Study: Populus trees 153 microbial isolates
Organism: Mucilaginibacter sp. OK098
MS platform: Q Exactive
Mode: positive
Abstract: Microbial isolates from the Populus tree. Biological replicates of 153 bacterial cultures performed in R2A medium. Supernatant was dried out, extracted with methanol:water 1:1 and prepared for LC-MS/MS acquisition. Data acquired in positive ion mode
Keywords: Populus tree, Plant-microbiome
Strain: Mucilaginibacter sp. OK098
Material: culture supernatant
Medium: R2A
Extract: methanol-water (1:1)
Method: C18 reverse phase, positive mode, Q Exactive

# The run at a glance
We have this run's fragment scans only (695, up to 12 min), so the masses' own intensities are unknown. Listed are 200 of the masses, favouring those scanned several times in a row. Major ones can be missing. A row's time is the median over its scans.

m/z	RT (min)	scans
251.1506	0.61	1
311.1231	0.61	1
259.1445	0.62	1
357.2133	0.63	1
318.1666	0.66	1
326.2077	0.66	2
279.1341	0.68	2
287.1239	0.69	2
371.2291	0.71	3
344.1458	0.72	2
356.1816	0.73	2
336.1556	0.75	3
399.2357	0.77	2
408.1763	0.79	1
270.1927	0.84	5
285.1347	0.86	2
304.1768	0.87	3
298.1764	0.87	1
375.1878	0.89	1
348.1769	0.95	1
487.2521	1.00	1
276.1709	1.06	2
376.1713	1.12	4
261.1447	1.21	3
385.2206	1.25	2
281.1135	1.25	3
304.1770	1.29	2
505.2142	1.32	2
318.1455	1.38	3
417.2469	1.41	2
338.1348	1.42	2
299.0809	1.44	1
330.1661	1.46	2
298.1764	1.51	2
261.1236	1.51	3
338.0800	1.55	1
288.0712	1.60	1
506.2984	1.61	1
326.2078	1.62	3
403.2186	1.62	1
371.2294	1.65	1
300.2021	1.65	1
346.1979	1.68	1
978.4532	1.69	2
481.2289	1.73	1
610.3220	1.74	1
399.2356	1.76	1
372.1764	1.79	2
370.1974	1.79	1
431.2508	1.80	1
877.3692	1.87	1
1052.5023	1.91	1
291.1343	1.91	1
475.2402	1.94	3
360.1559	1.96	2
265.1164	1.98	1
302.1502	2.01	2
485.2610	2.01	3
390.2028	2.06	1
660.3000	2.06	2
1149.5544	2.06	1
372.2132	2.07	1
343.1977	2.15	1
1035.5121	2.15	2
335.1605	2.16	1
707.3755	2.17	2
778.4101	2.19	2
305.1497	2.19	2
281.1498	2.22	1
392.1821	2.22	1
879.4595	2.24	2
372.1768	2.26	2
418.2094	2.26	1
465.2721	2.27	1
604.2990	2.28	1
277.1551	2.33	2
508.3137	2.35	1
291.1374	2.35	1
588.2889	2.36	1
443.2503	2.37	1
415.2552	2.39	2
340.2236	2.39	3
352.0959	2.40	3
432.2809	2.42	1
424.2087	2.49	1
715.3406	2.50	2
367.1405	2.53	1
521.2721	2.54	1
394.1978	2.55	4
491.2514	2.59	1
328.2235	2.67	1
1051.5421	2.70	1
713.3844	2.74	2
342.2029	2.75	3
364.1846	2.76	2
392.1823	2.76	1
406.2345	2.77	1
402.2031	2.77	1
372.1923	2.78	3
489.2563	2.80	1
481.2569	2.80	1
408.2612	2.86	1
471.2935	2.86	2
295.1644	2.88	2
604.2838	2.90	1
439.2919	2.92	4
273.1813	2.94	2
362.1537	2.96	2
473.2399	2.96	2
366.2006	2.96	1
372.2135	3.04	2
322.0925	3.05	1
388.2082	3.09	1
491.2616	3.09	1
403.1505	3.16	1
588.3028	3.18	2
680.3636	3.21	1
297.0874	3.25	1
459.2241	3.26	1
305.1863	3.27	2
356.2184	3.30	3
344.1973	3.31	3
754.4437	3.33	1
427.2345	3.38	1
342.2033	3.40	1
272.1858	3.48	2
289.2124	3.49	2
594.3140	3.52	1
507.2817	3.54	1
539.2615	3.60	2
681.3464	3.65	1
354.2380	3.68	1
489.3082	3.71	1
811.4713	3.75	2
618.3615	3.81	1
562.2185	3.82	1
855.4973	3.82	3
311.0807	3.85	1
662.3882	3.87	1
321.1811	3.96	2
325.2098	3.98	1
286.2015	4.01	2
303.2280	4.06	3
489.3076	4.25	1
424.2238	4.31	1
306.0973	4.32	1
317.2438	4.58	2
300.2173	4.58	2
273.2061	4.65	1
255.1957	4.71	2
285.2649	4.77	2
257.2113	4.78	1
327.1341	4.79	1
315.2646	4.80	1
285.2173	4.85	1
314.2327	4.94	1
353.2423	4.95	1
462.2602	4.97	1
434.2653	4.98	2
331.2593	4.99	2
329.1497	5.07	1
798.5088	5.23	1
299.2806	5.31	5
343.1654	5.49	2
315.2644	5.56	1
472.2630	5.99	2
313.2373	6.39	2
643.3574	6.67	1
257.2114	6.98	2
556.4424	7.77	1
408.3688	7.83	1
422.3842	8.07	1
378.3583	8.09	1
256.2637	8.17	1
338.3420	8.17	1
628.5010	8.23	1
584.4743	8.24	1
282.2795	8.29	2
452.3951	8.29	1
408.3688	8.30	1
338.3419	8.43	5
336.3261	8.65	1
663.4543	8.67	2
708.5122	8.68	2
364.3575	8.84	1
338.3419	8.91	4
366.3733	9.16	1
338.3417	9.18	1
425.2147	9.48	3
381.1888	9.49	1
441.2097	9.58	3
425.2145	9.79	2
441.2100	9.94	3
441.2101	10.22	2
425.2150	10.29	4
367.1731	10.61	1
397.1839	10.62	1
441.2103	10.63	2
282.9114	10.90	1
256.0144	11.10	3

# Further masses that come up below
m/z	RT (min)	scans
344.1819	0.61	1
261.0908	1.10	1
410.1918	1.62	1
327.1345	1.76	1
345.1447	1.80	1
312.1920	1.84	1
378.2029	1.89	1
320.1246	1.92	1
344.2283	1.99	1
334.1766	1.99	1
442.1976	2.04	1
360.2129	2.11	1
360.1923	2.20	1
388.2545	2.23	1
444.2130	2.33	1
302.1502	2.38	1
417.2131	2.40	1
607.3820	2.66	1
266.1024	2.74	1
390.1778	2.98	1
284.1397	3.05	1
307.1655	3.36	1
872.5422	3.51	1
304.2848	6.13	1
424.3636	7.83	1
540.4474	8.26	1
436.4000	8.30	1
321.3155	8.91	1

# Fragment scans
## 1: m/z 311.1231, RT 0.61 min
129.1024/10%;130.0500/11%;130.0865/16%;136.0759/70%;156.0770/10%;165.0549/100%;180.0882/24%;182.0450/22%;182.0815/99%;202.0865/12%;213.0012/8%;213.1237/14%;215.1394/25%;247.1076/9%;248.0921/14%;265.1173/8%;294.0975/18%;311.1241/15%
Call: Formula C14H18N2O6, ion [M+H]+. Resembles Glutamyltyrosine (C(CC(O)=NC(Cc1ccc(O)cc1)C(=O)O)C(N)C(=O)O) but not peak for peak; possibly an isomer. The isomer alpha-Glutamyl-Tyrosine (NC(CCC(=O)O)C(=O)NC(Cc1ccc(O)cc1)C(=O)O) fits about as well. (Organic acids and derivatives / Carboxylic acids and derivatives).
Annotated peaks:
m/z 130.0500 C5H8NO3+
m/z 136.0759 C8H10NO+
m/z 165.0549 C9H9O3+
m/z 182.0815 C9H12NO3+
m/z 202.0865 C12H12NO2+
m/z 248.0921 C13H14NO4+ (loss of CH5NO2)
m/z 294.0975 C14H16NO6+ (loss of NH3)
m/z 311.1241 precursor

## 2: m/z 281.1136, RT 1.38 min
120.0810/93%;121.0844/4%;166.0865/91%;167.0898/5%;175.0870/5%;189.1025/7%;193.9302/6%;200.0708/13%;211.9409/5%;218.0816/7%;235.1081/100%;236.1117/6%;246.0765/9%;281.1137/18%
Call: Tentative: Asp-Phe (C13H16N2O5, [M+H]+), NC(CC(=O)O)C(=O)NC(Cc1ccccc1)C(=O)O, or a close isomer. Belongs to Organic acids and derivatives / Carboxylic acids and derivatives.
Annotated peaks:
m/z 120.0810 C8H10N+
m/z 166.0865 C9H12NO2+
m/z 175.0870 C10H11N2O+
m/z 189.1025 C11H13N2O+ (loss of C2H4O4)
m/z 200.0708 C12H10NO2+
m/z 218.0816 C12H12NO3+ (loss of CH5NO2)
m/z 235.1081 C12H15N2O3+ (loss of CH2O2)
m/z 246.0765 C13H12NO4+ (loss of H2O + NH3)
m/z 281.1137 precursor

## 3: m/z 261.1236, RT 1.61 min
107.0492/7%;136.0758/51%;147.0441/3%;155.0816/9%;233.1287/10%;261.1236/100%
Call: [M+H]+ of C14H16N2O3. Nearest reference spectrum cyclo(tyrosyl-prolyl), O=C1C(Cc2ccc(O)cc2)N=C(O)C2CCCN12; the fit is partial, so an isomer is as likely. (Organic acids and derivatives / Carboxylic acids and derivatives).
Annotated peaks:
m/z 107.0492 C7H7O+
m/z 136.0758 C8H10NO+
m/z 147.0441 C9H7O2+
m/z 155.0816 C7H11N2O2+
m/z 233.1287 C13H17N2O2+ (loss of CO)
m/z 261.1236 precursor

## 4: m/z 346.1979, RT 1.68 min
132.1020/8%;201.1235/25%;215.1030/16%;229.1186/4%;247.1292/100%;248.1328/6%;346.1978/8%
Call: Tentatively Ile-Asp-Val, CCC(C)C(N)C(=O)NC(CC(=O)O)C(=O)NC(C(=O)O)C(C)C or a related isomer (C15H27N3O6, [M+H]+). Class: Polypeptides.
Annotated peaks:
m/z 132.1020 C6H14NO2+
m/z 201.1235 C9H17N2O3+
m/z 215.1030 C9H15N2O4+
m/z 229.1186 C10H17N2O4+
m/z 247.1292 C10H19N2O5+ (loss of C5H9NO)
m/z 346.1978 precursor

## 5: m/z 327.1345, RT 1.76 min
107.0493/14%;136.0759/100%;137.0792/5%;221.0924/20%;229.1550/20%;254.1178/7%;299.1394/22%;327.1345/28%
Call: Tentatively O=C1NC(Cc2ccc(O)cc2)C(=O)NC1Cc1ccc(O)cc1 or a related isomer (C18H18N2O4, [M+H]+).
Annotated peaks:
m/z 107.0493 C7H7O+
m/z 136.0759 C8H10NO+
m/z 221.0924 C11H13N2O3+
m/z 254.1178 C16H16NO2+ (loss of C2H3NO2)
m/z 299.1394 C17H19N2O3+ (loss of CO)
m/z 327.1345 precursor

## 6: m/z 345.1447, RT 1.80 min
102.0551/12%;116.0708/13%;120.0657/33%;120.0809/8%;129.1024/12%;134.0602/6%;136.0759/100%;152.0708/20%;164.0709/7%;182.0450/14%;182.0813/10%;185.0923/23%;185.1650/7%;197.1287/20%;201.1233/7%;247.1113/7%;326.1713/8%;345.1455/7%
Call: Likely Tyr-Tyr, NC(Cc1ccc(O)cc1)C(=O)NC(Cc1ccc(O)cc1)C(=O)O or a close isomer (C18H20N2O5, [M+H]+). Class: Carboxylic acids and derivatives.
Ranked candidates for C18H20N2O5 [M+H]+:
Tyr-Tyr, NC(Cc1ccc(O)cc1)C(=O)NC(Cc1ccc(O)cc1)C(=O)O, p=0.32
NC(Cc1ccccc1)C(=O)NC(Cc1ccc(O)c(O)c1)C(=O)O, p=0.05
NC(Cc1ccc(O)cc1)C(=O)OC(=O)C(N)Cc1ccc(O)cc1, p=0.03
NC(Cc1ccc(OC(=O)C(N)Cc2ccc(O)cc2)cc1)C(=O)O, p=0.03
other, p=0.57
Annotated peaks:
m/z 102.0551 C4H8NO2+
m/z 116.0708 C5H10NO2+
m/z 120.0657 C4H10NO3+
m/z 120.0809 C8H10N+
m/z 129.1024 C6H13N2O+
m/z 134.0602 C8H8NO+
m/z 136.0759 C8H10NO+
m/z 152.0708 C8H10NO2+
m/z 164.0709 C9H10NO2+
m/z 182.0450 C8H8NO4+
m/z 182.0813 C9H12NO3+
m/z 185.0923 C8H13N2O3+
m/z 197.1287 C10H17N2O2+
m/z 345.1455 precursor

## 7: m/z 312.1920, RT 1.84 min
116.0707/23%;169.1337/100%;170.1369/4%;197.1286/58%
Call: Tentatively Pro-Val-Pro, CC(C)C(NC(=O)C1CCCN1)C(=O)N1CCCC1C(=O)O or a related isomer (C15H25N3O4, [M+H]+). Class: Carboxylic acids and derivatives.
Ranked candidates for C15H25N3O4 [M+H]+:
Pro-Val-Pro, CC(C)C(NC(=O)C1CCCN1)C(=O)N1CCCC1C(=O)O, p=0.30
Val-pro-pro, CC(C)C(N)C(=O)N1CCCC1C(=O)N1CCCC1C(=O)O, p=0.11
other, p=0.59
Annotated peaks:
m/z 116.0707 C5H10NO2+
m/z 169.1337 C9H17N2O+
m/z 197.1286 C10H17N2O2+

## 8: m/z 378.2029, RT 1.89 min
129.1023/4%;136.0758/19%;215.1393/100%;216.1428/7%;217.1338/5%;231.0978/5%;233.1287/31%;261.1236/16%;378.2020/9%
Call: Likely Tyr-Pro-Val, CC(C)C(NC(=O)C1CCCN1C(=O)C(N)Cc1ccc(O)cc1)C(=O)O or a close isomer (C19H27N3O5, [M+H]+). Class: Carboxylic acids and derivatives.
Annotated peaks:
m/z 129.1023 C6H13N2O+
m/z 136.0758 C8H10NO+
m/z 215.1393 C10H19N2O3+
m/z 217.1338 C13H17N2O+
m/z 231.0978 C9H15N2O5+
m/z 233.1287 C13H17N2O2+
m/z 261.1236 C14H17N2O3+
m/z 378.2020 precursor

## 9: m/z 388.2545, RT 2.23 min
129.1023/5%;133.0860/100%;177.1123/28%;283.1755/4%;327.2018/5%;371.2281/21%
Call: [M+NH4]+ of C16H34O9: Octaethylene glycol, OCCOCCOCCOCCOCCOCCOCCOCCO. Class: Organooxygen compounds.
Ranked candidates for C16H34O9 [M+NH4]+:
Octaethylene glycol, OCCOCCOCCOCCOCCOCCOCCOCCO, p=0.91
other, p=0.09
Annotated peaks:
m/z 133.0860 C6H13O3+
m/z 177.1123 C8H17O4+
m/z 283.1755 C12H27O7+
m/z 327.2018 C14H31O8+ (loss of C2H7NO)
m/z 371.2281 C16H35O9+ (loss of NH3)

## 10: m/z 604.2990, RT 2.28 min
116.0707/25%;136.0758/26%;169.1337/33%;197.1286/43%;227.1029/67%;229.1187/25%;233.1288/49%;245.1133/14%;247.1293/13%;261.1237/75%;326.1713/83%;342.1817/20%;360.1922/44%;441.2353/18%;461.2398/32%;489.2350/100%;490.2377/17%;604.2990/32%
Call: Likely beta-casochemotide-1, CC(C)C(NC(=O)C1CCCN1C(=O)C(N)Cc1ccc(O)cc1)C(=O)NC(CCC(=O)O)C(=O)N1CCCC1C(=O)O or a close isomer (C29H41N5O9, [M+H]+). Class: Polypeptides.
Annotated peaks:
m/z 116.0707 C5H10NO2+
m/z 136.0758 C8H10NO+
m/z 169.1337 C9H17N2O+
m/z 197.1286 C10H17N2O2+
m/z 227.1029 C10H15N2O4+
m/z 229.1187 C10H17N2O4+
m/z 233.1288 C13H17N2O2+
m/z 245.1133 C10H17N2O5+
m/z 247.1293 C10H19N2O5+
m/z 261.1237 C14H17N2O3+
m/z 326.1713 C15H24N3O5+
m/z 342.1817 C19H24N3O3+
m/z 360.1922 C19H26N3O4+
m/z 441.2353 C20H33N4O7+
m/z 461.2398 C23H33N4O6+
m/z 489.2350 C24H33N4O7+
m/z 604.2990 precursor

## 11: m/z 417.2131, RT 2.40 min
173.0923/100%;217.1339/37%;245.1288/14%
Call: Tentatively O=C(O)CNC(=O)C1CCCN1C(=O)C(Cc1ccccc1)NC(=O)C1CCCN1 or a related isomer (C21H28N4O5, [M+H]+).
Annotated peaks:
m/z 173.0923 C7H13N2O3+
m/z 217.1339 C13H17N2O+
m/z 245.1288 C14H17N2O2+

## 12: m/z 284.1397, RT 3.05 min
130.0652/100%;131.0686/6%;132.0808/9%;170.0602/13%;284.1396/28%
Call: [M+H]+, C16H17N3O2, O=C1NC(Cc2c[nH]c3ccccc23)C(=O)N2CCCC12, cyclo(L-Trp-L-Pro) [level 2] No standard was run, so an isomer is possible. Belongs to Organic acids and derivatives / Carboxylic acids and derivatives.
Annotated peaks:
m/z 130.0652 C9H8N+ indolylmethyl (quinolinium)
m/z 132.0808 C9H10N+
m/z 170.0602 C11H8NO+
m/z 284.1396 precursor

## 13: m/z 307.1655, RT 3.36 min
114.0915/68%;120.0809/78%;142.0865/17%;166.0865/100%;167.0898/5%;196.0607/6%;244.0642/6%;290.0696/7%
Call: Tentatively Acetyl-valyl-phenylalanine, CC(=O)NC(C(=O)NC(Cc1ccccc1)C(=O)O)C(C)C or a related isomer (C16H22N2O4, [M+H]+). Class: Carboxylic acids and derivatives.
Annotated peaks:
m/z 114.0915 C6H12NO+
m/z 120.0809 C8H10N+
m/z 142.0865 C7H12NO2+
m/z 166.0865 C9H12NO2+
m/z 196.0607 C9H10NO4+

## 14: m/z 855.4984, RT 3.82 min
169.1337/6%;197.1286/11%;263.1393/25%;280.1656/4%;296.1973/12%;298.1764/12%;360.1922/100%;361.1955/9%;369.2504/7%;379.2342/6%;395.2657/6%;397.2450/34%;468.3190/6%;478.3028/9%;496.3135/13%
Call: Tentatively CC(C)C(NC(=O)C(NC(=O)C1CCCN1C(=O)C(N)C(C)O)C(C)C)C(=O)NC(C(=O)N1CCCC1C(=O)N1CCCC1C(=O)NC(Cc1ccccc1)C(=O)O)C(C)C or a related isomer (C43H66N8O10, [M+H]+). Class: Polypeptides.
Annotated peaks:
m/z 169.1337 C9H17N2O+
m/z 197.1286 C10H17N2O2+
m/z 263.1393 C14H19N2O3+
m/z 280.1656 C14H22N3O3+
m/z 296.1973 C15H26N3O3+
m/z 298.1764 C14H24N3O4+

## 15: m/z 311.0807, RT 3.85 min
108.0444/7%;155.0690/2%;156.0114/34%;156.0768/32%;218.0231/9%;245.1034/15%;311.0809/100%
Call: Level 2: Sulfadimethoxine | C12H14N4O4S | [M+H]+ | c1(OC)cc(NS(=O)(=O)c2ccc(N)cc2)nc(OC)n1. Class: Benzenoids > Benzene and substituted derivatives.
Annotated peaks:
m/z 108.0444 C6H6NO+
m/z 156.0114 C6H6NO2S+
m/z 156.0768 C6H10N3O2+
m/z 218.0231 C6H8N3O4S+ (loss of C6H7N)
m/z 245.1034 C12H13N4O2+ (loss of H2O2S)
m/z 311.0809 precursor

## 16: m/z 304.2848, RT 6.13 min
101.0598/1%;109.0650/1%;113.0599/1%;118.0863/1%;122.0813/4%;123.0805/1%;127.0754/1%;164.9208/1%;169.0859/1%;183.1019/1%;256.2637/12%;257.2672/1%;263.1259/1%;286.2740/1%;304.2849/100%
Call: Tentatively N,N-bis(2-hydroxyethyl)tridecan-1-amine oxide, CCCCCCCCCCCCC[N+]([O-])(CCO)CCO or a related isomer (C17H37NO3, [M+H]+). Class: Organonitrogen compounds.
Annotated peaks:
m/z 101.0598 C5H9O2+
m/z 109.0650 C7H9O+
m/z 113.0599 C6H9O2+
m/z 118.0863 C5H12NO2+
m/z 122.0813 C4H12NO3+
m/z 123.0805 C8H11O+
m/z 127.0754 C7H11O2+
m/z 256.2637 C16H34NO+ (loss of CH4O2)
m/z 286.2740 C17H36NO2+ (loss of H2O)
m/z 304.2849 precursor

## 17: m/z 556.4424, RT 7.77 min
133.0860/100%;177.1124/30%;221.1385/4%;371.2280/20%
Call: Tentatively Octaethylene glycol monododecyl ether, CCCCCCCCCCCCOCCOCCOCCOCCOCCOCCOCCOCCO or a related isomer (C28H58O9, [M+NH4]+). Class: Organooxygen compounds.
Annotated peaks:
m/z 133.0860 C6H13O3+
m/z 177.1124 C8H17O4+
m/z 221.1385 C10H21O5+
m/z 371.2280 C16H35O9+

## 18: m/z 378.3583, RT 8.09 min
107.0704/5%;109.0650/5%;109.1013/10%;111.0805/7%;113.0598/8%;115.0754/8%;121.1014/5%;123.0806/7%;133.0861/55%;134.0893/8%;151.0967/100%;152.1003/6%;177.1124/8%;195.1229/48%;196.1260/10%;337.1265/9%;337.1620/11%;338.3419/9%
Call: Tentatively 2-[2-(2-pentadecoxyethoxy)ethoxy]ethanol, CCCCCCCCCCCCCCCOCCOCCOCCO or a related isomer (C21H44O4, [M+NH4]+).
Annotated peaks:
m/z 107.0704 C4H11O3+
m/z 109.0650 C7H9O+
m/z 109.1013 C8H13+
m/z 111.0805 C7H11O+
m/z 113.0598 C6H9O2+
m/z 115.0754 C6H11O2+
m/z 121.1014 C9H13+
m/z 123.0806 C8H11O+
m/z 151.0967 C6H15O4+

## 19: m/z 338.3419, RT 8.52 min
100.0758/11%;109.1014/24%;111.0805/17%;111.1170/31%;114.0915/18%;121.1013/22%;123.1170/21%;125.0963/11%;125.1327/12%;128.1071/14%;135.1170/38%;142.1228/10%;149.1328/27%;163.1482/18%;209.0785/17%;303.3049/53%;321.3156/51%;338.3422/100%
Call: C22H43NO, [M+H]+: FA 22:1 amide or an isomer (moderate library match). (fatty acid amide).
Annotated peaks:
m/z 109.1014 C8H13+
m/z 111.1170 C8H15+
m/z 114.0915 C6H12NO+
m/z 121.1013 C9H13+
m/z 123.1170 C9H15+
m/z 125.1327 C9H17+
m/z 128.1071 C7H14NO+
m/z 135.1170 C10H15+
m/z 142.1228 C8H16NO+
m/z 149.1328 C11H17+
m/z 163.1482 C12H19+
m/z 303.3049 C22H39+ (loss of H2O + NH3)
m/z 321.3156 C22H41O+ (loss of NH3)
m/z 338.3422 precursor

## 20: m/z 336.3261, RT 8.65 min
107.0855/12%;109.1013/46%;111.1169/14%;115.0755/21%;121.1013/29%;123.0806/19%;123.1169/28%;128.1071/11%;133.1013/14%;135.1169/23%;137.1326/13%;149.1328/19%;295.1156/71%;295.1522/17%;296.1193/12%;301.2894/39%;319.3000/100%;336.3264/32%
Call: Probably FA 22:2 amide, C22H41NO, as [M+H]+.
Annotated peaks:
m/z 107.0855 C8H11+
m/z 109.1013 C8H13+
m/z 111.1169 C8H15+
m/z 121.1013 C9H13+
m/z 123.0806 C8H11O+
m/z 123.1169 C9H15+
m/z 128.1071 C7H14NO+
m/z 133.1013 C10H13+
m/z 135.1169 C10H15+
m/z 137.1326 C10H17+
m/z 149.1328 C11H17+
m/z 301.2894 C22H37+ (loss of H2O + NH3)
m/z 319.3000 C22H39O+ (loss of NH3)
m/z 336.3264 precursor

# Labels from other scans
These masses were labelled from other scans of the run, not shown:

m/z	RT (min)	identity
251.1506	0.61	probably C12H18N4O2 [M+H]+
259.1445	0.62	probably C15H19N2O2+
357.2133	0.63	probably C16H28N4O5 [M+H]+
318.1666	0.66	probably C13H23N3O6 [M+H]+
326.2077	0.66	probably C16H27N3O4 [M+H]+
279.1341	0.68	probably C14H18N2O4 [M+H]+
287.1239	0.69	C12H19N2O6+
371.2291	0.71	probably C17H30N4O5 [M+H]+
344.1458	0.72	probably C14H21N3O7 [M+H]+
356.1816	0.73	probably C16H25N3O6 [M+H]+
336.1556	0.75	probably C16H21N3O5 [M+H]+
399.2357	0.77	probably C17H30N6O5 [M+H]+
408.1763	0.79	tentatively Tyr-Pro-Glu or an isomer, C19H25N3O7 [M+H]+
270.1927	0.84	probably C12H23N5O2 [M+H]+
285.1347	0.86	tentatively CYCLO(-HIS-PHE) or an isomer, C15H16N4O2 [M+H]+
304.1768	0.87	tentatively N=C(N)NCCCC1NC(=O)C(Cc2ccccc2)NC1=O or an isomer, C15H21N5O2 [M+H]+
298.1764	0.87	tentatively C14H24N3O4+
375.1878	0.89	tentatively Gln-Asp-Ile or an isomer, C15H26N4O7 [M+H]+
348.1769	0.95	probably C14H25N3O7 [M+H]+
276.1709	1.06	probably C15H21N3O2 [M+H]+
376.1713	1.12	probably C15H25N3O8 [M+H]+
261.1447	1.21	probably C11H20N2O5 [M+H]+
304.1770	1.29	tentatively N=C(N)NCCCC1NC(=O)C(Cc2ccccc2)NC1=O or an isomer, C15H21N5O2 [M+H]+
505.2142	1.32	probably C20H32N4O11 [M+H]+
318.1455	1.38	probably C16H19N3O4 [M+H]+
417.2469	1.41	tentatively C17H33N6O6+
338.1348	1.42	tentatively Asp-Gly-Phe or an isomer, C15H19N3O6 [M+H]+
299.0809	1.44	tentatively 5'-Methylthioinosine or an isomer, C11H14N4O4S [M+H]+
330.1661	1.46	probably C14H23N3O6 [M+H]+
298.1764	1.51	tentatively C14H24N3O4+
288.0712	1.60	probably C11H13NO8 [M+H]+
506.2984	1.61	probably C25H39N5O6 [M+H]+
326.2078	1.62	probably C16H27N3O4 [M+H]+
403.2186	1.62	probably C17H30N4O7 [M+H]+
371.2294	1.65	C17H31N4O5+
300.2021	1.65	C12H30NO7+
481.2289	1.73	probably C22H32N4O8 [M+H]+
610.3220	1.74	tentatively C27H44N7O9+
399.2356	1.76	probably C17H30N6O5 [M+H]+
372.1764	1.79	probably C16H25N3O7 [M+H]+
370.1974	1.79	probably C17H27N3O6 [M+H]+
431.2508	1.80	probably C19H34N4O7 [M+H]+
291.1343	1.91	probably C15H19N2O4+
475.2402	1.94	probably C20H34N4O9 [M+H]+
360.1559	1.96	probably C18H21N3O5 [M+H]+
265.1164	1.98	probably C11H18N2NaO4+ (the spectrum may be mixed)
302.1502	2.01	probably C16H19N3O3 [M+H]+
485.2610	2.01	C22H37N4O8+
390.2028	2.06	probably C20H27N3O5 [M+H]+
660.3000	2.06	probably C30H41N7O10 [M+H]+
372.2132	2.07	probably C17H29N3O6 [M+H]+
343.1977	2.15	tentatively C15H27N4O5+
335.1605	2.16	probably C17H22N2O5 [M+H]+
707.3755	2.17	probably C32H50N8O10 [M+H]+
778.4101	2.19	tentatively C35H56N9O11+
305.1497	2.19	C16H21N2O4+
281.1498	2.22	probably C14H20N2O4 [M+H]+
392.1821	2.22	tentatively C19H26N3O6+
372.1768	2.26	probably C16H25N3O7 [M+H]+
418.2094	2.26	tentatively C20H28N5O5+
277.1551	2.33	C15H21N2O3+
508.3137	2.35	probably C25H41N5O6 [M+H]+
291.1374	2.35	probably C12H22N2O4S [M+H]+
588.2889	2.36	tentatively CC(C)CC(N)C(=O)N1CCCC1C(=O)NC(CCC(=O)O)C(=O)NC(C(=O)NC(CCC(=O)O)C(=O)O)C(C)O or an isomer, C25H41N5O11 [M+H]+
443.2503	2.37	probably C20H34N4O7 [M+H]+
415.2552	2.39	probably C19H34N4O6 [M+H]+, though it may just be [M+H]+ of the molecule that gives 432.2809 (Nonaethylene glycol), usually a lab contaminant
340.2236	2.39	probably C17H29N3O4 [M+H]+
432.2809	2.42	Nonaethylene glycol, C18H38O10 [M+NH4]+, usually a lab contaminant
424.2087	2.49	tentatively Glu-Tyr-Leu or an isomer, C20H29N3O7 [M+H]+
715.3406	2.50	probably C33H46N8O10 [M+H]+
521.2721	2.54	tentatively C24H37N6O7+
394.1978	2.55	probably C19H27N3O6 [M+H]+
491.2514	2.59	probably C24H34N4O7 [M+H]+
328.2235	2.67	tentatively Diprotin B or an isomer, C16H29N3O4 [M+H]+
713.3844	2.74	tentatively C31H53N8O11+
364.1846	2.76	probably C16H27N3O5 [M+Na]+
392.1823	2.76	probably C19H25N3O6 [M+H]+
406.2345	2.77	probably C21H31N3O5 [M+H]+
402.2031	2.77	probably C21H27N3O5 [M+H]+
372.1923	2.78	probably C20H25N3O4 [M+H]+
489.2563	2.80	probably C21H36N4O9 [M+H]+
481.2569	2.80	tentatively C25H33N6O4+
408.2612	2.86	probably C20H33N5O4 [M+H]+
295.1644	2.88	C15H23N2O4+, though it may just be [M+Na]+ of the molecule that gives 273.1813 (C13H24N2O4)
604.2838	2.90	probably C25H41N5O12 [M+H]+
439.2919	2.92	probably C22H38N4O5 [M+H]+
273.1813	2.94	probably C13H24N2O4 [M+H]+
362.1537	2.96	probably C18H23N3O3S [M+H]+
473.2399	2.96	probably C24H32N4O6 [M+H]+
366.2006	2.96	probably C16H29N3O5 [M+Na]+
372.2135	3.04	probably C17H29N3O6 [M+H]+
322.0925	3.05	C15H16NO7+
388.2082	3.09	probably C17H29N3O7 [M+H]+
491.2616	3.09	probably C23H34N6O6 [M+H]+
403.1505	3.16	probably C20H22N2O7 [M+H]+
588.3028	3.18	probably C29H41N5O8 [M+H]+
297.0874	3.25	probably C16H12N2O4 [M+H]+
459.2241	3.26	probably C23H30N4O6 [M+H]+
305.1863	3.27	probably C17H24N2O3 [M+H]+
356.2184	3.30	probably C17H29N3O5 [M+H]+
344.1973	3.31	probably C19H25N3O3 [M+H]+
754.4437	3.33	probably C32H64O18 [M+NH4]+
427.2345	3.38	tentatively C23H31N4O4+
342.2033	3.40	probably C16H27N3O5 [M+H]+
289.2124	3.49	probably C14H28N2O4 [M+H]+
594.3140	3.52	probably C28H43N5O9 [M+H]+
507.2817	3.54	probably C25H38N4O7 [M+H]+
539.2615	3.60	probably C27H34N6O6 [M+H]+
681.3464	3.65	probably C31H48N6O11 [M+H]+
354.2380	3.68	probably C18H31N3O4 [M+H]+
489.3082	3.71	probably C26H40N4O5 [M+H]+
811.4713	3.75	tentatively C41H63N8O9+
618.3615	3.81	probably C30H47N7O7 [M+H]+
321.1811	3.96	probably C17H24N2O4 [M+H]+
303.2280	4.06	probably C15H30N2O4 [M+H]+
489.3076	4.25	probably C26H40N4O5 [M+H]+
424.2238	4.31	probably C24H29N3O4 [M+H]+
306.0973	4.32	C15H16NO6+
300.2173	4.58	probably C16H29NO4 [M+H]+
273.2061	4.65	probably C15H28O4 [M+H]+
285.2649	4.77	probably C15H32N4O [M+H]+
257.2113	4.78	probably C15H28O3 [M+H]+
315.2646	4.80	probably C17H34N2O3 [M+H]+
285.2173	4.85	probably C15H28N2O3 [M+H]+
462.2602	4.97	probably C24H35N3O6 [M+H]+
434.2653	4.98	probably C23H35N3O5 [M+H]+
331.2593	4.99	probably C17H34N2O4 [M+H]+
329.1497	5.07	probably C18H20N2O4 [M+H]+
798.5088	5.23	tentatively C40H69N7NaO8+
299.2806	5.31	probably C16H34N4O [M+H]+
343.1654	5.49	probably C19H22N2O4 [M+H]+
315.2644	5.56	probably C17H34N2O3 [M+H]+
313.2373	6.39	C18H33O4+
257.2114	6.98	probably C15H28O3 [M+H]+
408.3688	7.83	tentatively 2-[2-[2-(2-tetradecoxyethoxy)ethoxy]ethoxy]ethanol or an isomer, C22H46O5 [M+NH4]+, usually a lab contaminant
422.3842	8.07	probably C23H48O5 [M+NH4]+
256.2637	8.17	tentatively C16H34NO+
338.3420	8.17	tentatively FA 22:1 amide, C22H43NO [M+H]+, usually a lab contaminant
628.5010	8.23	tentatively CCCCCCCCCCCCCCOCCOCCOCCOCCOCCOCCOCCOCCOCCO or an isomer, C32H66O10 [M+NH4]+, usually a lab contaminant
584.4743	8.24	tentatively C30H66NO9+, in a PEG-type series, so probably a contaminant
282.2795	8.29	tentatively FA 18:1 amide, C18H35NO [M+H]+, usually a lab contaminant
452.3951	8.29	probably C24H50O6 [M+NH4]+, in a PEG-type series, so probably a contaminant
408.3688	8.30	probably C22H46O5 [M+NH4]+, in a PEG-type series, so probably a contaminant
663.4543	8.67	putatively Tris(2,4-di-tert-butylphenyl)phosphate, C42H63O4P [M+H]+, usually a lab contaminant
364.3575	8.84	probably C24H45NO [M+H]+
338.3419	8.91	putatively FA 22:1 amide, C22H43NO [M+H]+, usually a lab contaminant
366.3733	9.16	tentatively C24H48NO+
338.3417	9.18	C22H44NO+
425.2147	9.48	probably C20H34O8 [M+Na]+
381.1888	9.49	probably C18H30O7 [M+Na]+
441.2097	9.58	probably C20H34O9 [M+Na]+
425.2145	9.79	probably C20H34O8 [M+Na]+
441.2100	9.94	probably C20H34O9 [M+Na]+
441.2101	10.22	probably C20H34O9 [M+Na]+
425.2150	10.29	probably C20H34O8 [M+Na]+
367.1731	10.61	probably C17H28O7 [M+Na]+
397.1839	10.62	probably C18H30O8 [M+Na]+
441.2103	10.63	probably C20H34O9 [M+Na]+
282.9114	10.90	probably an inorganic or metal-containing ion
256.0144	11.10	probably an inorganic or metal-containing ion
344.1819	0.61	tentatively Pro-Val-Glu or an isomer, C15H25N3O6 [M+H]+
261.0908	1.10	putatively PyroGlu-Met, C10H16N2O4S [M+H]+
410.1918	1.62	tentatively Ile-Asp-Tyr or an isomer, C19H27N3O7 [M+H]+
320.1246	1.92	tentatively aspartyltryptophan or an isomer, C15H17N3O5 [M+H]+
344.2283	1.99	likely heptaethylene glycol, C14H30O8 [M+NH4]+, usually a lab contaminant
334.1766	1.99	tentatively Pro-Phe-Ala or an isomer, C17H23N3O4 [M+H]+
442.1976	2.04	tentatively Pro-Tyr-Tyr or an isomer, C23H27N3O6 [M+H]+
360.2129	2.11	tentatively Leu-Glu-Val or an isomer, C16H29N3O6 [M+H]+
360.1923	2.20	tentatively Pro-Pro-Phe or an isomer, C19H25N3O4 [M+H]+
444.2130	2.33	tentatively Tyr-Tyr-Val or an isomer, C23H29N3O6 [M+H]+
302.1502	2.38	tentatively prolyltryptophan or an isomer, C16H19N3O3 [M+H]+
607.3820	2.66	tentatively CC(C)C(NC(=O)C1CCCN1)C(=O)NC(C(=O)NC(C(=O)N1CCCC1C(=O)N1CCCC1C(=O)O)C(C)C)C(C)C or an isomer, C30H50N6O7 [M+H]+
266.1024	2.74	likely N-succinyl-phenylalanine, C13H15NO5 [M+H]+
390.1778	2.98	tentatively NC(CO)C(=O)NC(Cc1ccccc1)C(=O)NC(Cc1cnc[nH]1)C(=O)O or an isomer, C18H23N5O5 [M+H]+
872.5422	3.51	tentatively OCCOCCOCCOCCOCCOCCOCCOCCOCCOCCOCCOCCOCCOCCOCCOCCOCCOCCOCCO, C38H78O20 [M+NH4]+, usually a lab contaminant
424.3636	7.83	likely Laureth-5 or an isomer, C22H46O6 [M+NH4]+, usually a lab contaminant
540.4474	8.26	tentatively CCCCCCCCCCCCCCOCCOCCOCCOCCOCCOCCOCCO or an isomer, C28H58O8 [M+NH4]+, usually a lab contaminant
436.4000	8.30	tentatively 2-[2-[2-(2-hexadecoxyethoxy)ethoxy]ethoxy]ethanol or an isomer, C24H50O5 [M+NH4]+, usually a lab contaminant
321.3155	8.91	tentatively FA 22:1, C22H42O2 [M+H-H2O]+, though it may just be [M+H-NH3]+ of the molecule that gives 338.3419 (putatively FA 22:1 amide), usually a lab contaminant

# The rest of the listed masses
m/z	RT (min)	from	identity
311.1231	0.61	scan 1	tentatively Glutamyltyrosine or an isomer, C14H18N2O6 [M+H]+
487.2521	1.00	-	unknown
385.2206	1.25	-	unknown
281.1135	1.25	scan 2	tentatively Asp-Phe or an isomer, C13H16N2O5 [M+H]+
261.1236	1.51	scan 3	tentatively cyclo(tyrosyl-prolyl) or an isomer, C14H16N2O3 [M+H]+
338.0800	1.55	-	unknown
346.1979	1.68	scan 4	tentatively Ile-Asp-Val or an isomer, C15H27N3O6 [M+H]+
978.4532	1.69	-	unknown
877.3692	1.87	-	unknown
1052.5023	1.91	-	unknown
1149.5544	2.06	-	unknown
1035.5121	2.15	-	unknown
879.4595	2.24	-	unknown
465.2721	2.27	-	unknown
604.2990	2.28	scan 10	likely beta-casochemotide-1 or an isomer, C29H41N5O9 [M+H]+
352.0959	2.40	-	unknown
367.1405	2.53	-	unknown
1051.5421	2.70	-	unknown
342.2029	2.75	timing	probably [M+H]+ of the molecule that gives 364.1846 (C16H27N3O5)
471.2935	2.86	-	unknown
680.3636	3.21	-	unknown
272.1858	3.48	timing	probably [M+H-NH3]+ of the molecule that gives 289.2124 (C14H28N2O4)
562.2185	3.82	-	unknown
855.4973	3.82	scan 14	tentatively CC(C)C(NC(=O)C(NC(=O)C1CCCN1C(=O)C(N)C(C)O)C(C)C)C(=O)NC(C(=O)N1CCCC1C(=O)N1CCCC1C(=O)NC(Cc1ccccc1)C(=O)O)C(C)C or an isomer, C43H66N8O10 [M+H]+
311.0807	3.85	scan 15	putatively Sulfadimethoxine, C12H14N4O4S [M+H]+, often an added standard
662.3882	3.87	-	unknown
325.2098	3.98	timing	probably [M+Na]+ of the molecule that gives 303.2280 (C15H30N2O4)
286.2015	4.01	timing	probably [M+H-NH3]+ of the molecule that gives 303.2280 (C15H30N2O4)
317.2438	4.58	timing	probably [M+NH4]+ of the molecule that gives 300.2173 (C16H29NO4)
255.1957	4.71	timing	probably [M+H-H2O]+ of the molecule that gives 273.2061 (C15H28O4)
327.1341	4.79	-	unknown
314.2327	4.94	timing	probably [M+H-NH3]+ of the molecule that gives 331.2593 (C17H34N2O4)
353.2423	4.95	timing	probably [M+Na]+ of the molecule that gives 331.2593 (C17H34N2O4)
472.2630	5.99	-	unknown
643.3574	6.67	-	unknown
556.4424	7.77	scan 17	tentatively Octaethylene glycol monododecyl ether or an isomer, C28H58O9 [M+NH4]+, usually a lab contaminant
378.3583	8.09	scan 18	tentatively 2-[2-(2-pentadecoxyethoxy)ethoxy]ethanol or an isomer, C21H44O4 [M+NH4]+, usually a lab contaminant
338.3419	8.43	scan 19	tentatively FA 22:1 amide or an isomer, C22H43NO [M+H]+, usually a lab contaminant
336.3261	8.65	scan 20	likely FA 22:2 amide, C22H41NO [M+H]+, usually a lab contaminant
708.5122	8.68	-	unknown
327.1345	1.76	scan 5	tentatively O=C1NC(Cc2ccc(O)cc2)C(=O)NC1Cc1ccc(O)cc1 or an isomer, C18H18N2O4 [M+H]+
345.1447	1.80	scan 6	likely Tyr-Tyr or an isomer, C18H20N2O5 [M+H]+
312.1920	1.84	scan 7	tentatively Pro-Val-Pro or an isomer, C15H25N3O4 [M+H]+
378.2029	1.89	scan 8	likely Tyr-Pro-Val or an isomer, C19H27N3O5 [M+H]+
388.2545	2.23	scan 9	Octaethylene glycol, C16H34O9 [M+NH4]+, usually a lab contaminant
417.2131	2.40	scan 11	tentatively O=C(O)CNC(=O)C1CCCN1C(=O)C(Cc1ccccc1)NC(=O)C1CCCN1 or an isomer, C21H28N4O5 [M+H]+
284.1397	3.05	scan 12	putatively cyclo(L-Trp-L-Pro), C16H17N3O2 [M+H]+
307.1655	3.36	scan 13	tentatively Acetyl-valyl-phenylalanine or an isomer, C16H22N2O4 [M+H]+
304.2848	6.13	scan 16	tentatively N,N-bis(2-hydroxyethyl)tridecan-1-amine oxide or an isomer, C17H37NO3 [M+H]+, usually a lab contaminant

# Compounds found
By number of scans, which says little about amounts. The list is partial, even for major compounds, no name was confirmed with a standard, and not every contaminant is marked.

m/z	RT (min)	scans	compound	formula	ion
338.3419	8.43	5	tentatively FA 22:1 amide or an isomer, usually a lab contaminant	C22H43NO	[M+H]+
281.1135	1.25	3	tentatively Asp-Phe or an isomer	C13H16N2O5	[M+H]+
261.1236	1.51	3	tentatively cyclo(tyrosyl-prolyl) or an isomer	C14H16N2O3	[M+H]+
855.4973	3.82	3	tentatively CC(C)C(NC(=O)C(NC(=O)C1CCCN1C(=O)C(N)C(C)O)C(C)C)C(=O)NC(C(=O)N1CCCC1C(=O)N1CCCC1C(=O)NC(Cc1ccccc1)C(=O)O)C(C)C or an isomer	C43H66N8O10	[M+H]+
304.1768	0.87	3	tentatively N=C(N)NCCCC1NC(=O)C(Cc2ccccc2)NC1=O or an isomer	C15H21N5O2	[M+H]+
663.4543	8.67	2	putatively Tris(2,4-di-tert-butylphenyl)phosphate, usually a lab contaminant	C42H63O4P	[M+H]+
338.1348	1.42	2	tentatively Asp-Gly-Phe or an isomer	C15H19N3O6	[M+H]+
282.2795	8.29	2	tentatively FA 18:1 amide, usually a lab contaminant	C18H35NO	[M+H]+
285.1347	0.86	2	tentatively CYCLO(-HIS-PHE) or an isomer	C15H16N4O2	[M+H]+
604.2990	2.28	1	likely beta-casochemotide-1 or an isomer	C29H41N5O9	[M+H]+
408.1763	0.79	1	tentatively Tyr-Pro-Glu or an isomer	C19H25N3O7	[M+H]+
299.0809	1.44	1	tentatively 5'-Methylthioinosine or an isomer	C11H14N4O4S	[M+H]+
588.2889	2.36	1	tentatively CC(C)CC(N)C(=O)N1CCCC1C(=O)NC(CCC(=O)O)C(=O)NC(C(=O)NC(CCC(=O)O)C(=O)O)C(C)O or an isomer	C25H41N5O11	[M+H]+
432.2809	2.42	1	Nonaethylene glycol, usually a lab contaminant	C18H38O10	[M+NH4]+
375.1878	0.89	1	tentatively Gln-Asp-Ile or an isomer	C15H26N4O7	[M+H]+
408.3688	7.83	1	tentatively 2-[2-[2-(2-tetradecoxyethoxy)ethoxy]ethoxy]ethanol or an isomer, usually a lab contaminant	C22H46O5	[M+NH4]+
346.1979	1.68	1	tentatively Ile-Asp-Val or an isomer	C15H27N3O6	[M+H]+
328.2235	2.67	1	tentatively Diprotin B or an isomer	C16H29N3O4	[M+H]+
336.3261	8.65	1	likely FA 22:2 amide, usually a lab contaminant	C22H41NO	[M+H]+
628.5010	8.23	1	tentatively CCCCCCCCCCCCCCOCCOCCOCCOCCOCCOCCOCCOCCOCCO or an isomer, usually a lab contaminant	C32H66O10	[M+NH4]+
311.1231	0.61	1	tentatively Glutamyltyrosine or an isomer	C14H18N2O6	[M+H]+
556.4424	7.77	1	tentatively Octaethylene glycol monododecyl ether or an isomer, usually a lab contaminant	C28H58O9	[M+NH4]+
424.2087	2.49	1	tentatively Glu-Tyr-Leu or an isomer	C20H29N3O7	[M+H]+
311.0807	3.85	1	putatively Sulfadimethoxine, often an added standard	C12H14N4O4S	[M+H]+
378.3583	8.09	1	tentatively 2-[2-(2-pentadecoxyethoxy)ethoxy]ethanol or an isomer, usually a lab contaminant	C21H44O4	[M+NH4]+
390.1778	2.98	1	tentatively NC(CO)C(=O)NC(Cc1ccccc1)C(=O)NC(Cc1cnc[nH]1)C(=O)O or an isomer	C18H23N5O5	[M+H]+
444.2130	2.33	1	tentatively Tyr-Tyr-Val or an isomer	C23H29N3O6	[M+H]+
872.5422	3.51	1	tentatively OCCOCCOCCOCCOCCOCCOCCOCCOCCOCCOCCOCCOCCOCCOCCOCCOCCOCCOCCO, usually a lab contaminant	C38H78O20	[M+NH4]+
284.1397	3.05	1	putatively cyclo(L-Trp-L-Pro)	C16H17N3O2	[M+H]+
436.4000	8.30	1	tentatively 2-[2-[2-(2-hexadecoxyethoxy)ethoxy]ethoxy]ethanol or an isomer, usually a lab contaminant	C24H50O5	[M+NH4]+
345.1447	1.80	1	likely Tyr-Tyr or an isomer	C18H20N2O5	[M+H]+
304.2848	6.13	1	tentatively N,N-bis(2-hydroxyethyl)tridecan-1-amine oxide or an isomer, usually a lab contaminant	C17H37NO3	[M+H]+
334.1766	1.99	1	tentatively Pro-Phe-Ala or an isomer	C17H23N3O4	[M+H]+
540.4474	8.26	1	tentatively CCCCCCCCCCCCCCOCCOCCOCCOCCOCCOCCOCCO or an isomer, usually a lab contaminant	C28H58O8	[M+NH4]+
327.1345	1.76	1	tentatively O=C1NC(Cc2ccc(O)cc2)C(=O)NC1Cc1ccc(O)cc1 or an isomer	C18H18N2O4	[M+H]+
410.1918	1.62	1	tentatively Ile-Asp-Tyr or an isomer	C19H27N3O7	[M+H]+
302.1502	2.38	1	tentatively prolyltryptophan or an isomer	C16H19N3O3	[M+H]+
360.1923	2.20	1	tentatively Pro-Pro-Phe or an isomer	C19H25N3O4	[M+H]+
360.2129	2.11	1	tentatively Leu-Glu-Val or an isomer	C16H29N3O6	[M+H]+
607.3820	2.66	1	tentatively CC(C)C(NC(=O)C1CCCN1)C(=O)NC(C(=O)NC(C(=O)N1CCCC1C(=O)N1CCCC1C(=O)O)C(C)C)C(C)C or an isomer	C30H50N6O7	[M+H]+
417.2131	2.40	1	tentatively O=C(O)CNC(=O)C1CCCN1C(=O)C(Cc1ccccc1)NC(=O)C1CCCN1 or an isomer	C21H28N4O5	[M+H]+
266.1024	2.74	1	likely N-succinyl-phenylalanine	C13H15NO5	[M+H]+
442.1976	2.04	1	tentatively Pro-Tyr-Tyr or an isomer	C23H27N3O6	[M+H]+
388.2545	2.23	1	Octaethylene glycol, usually a lab contaminant	C16H34O9	[M+NH4]+
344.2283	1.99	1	likely heptaethylene glycol, usually a lab contaminant	C14H30O8	[M+NH4]+
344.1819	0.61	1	tentatively Pro-Val-Glu or an isomer	C15H25N3O6	[M+H]+
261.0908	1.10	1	putatively PyroGlu-Met	C10H16N2O4S	[M+H]+
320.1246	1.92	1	tentatively aspartyltryptophan or an isomer	C15H17N3O5	[M+H]+
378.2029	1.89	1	likely Tyr-Pro-Val or an isomer	C19H27N3O5	[M+H]+
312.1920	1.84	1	tentatively Pro-Val-Pro or an isomer	C15H25N3O4	[M+H]+
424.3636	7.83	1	likely Laureth-5 or an isomer, usually a lab contaminant	C22H46O6	[M+NH4]+
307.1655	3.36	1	tentatively Acetyl-valyl-phenylalanine or an isomer	C16H22N2O4	[M+H]+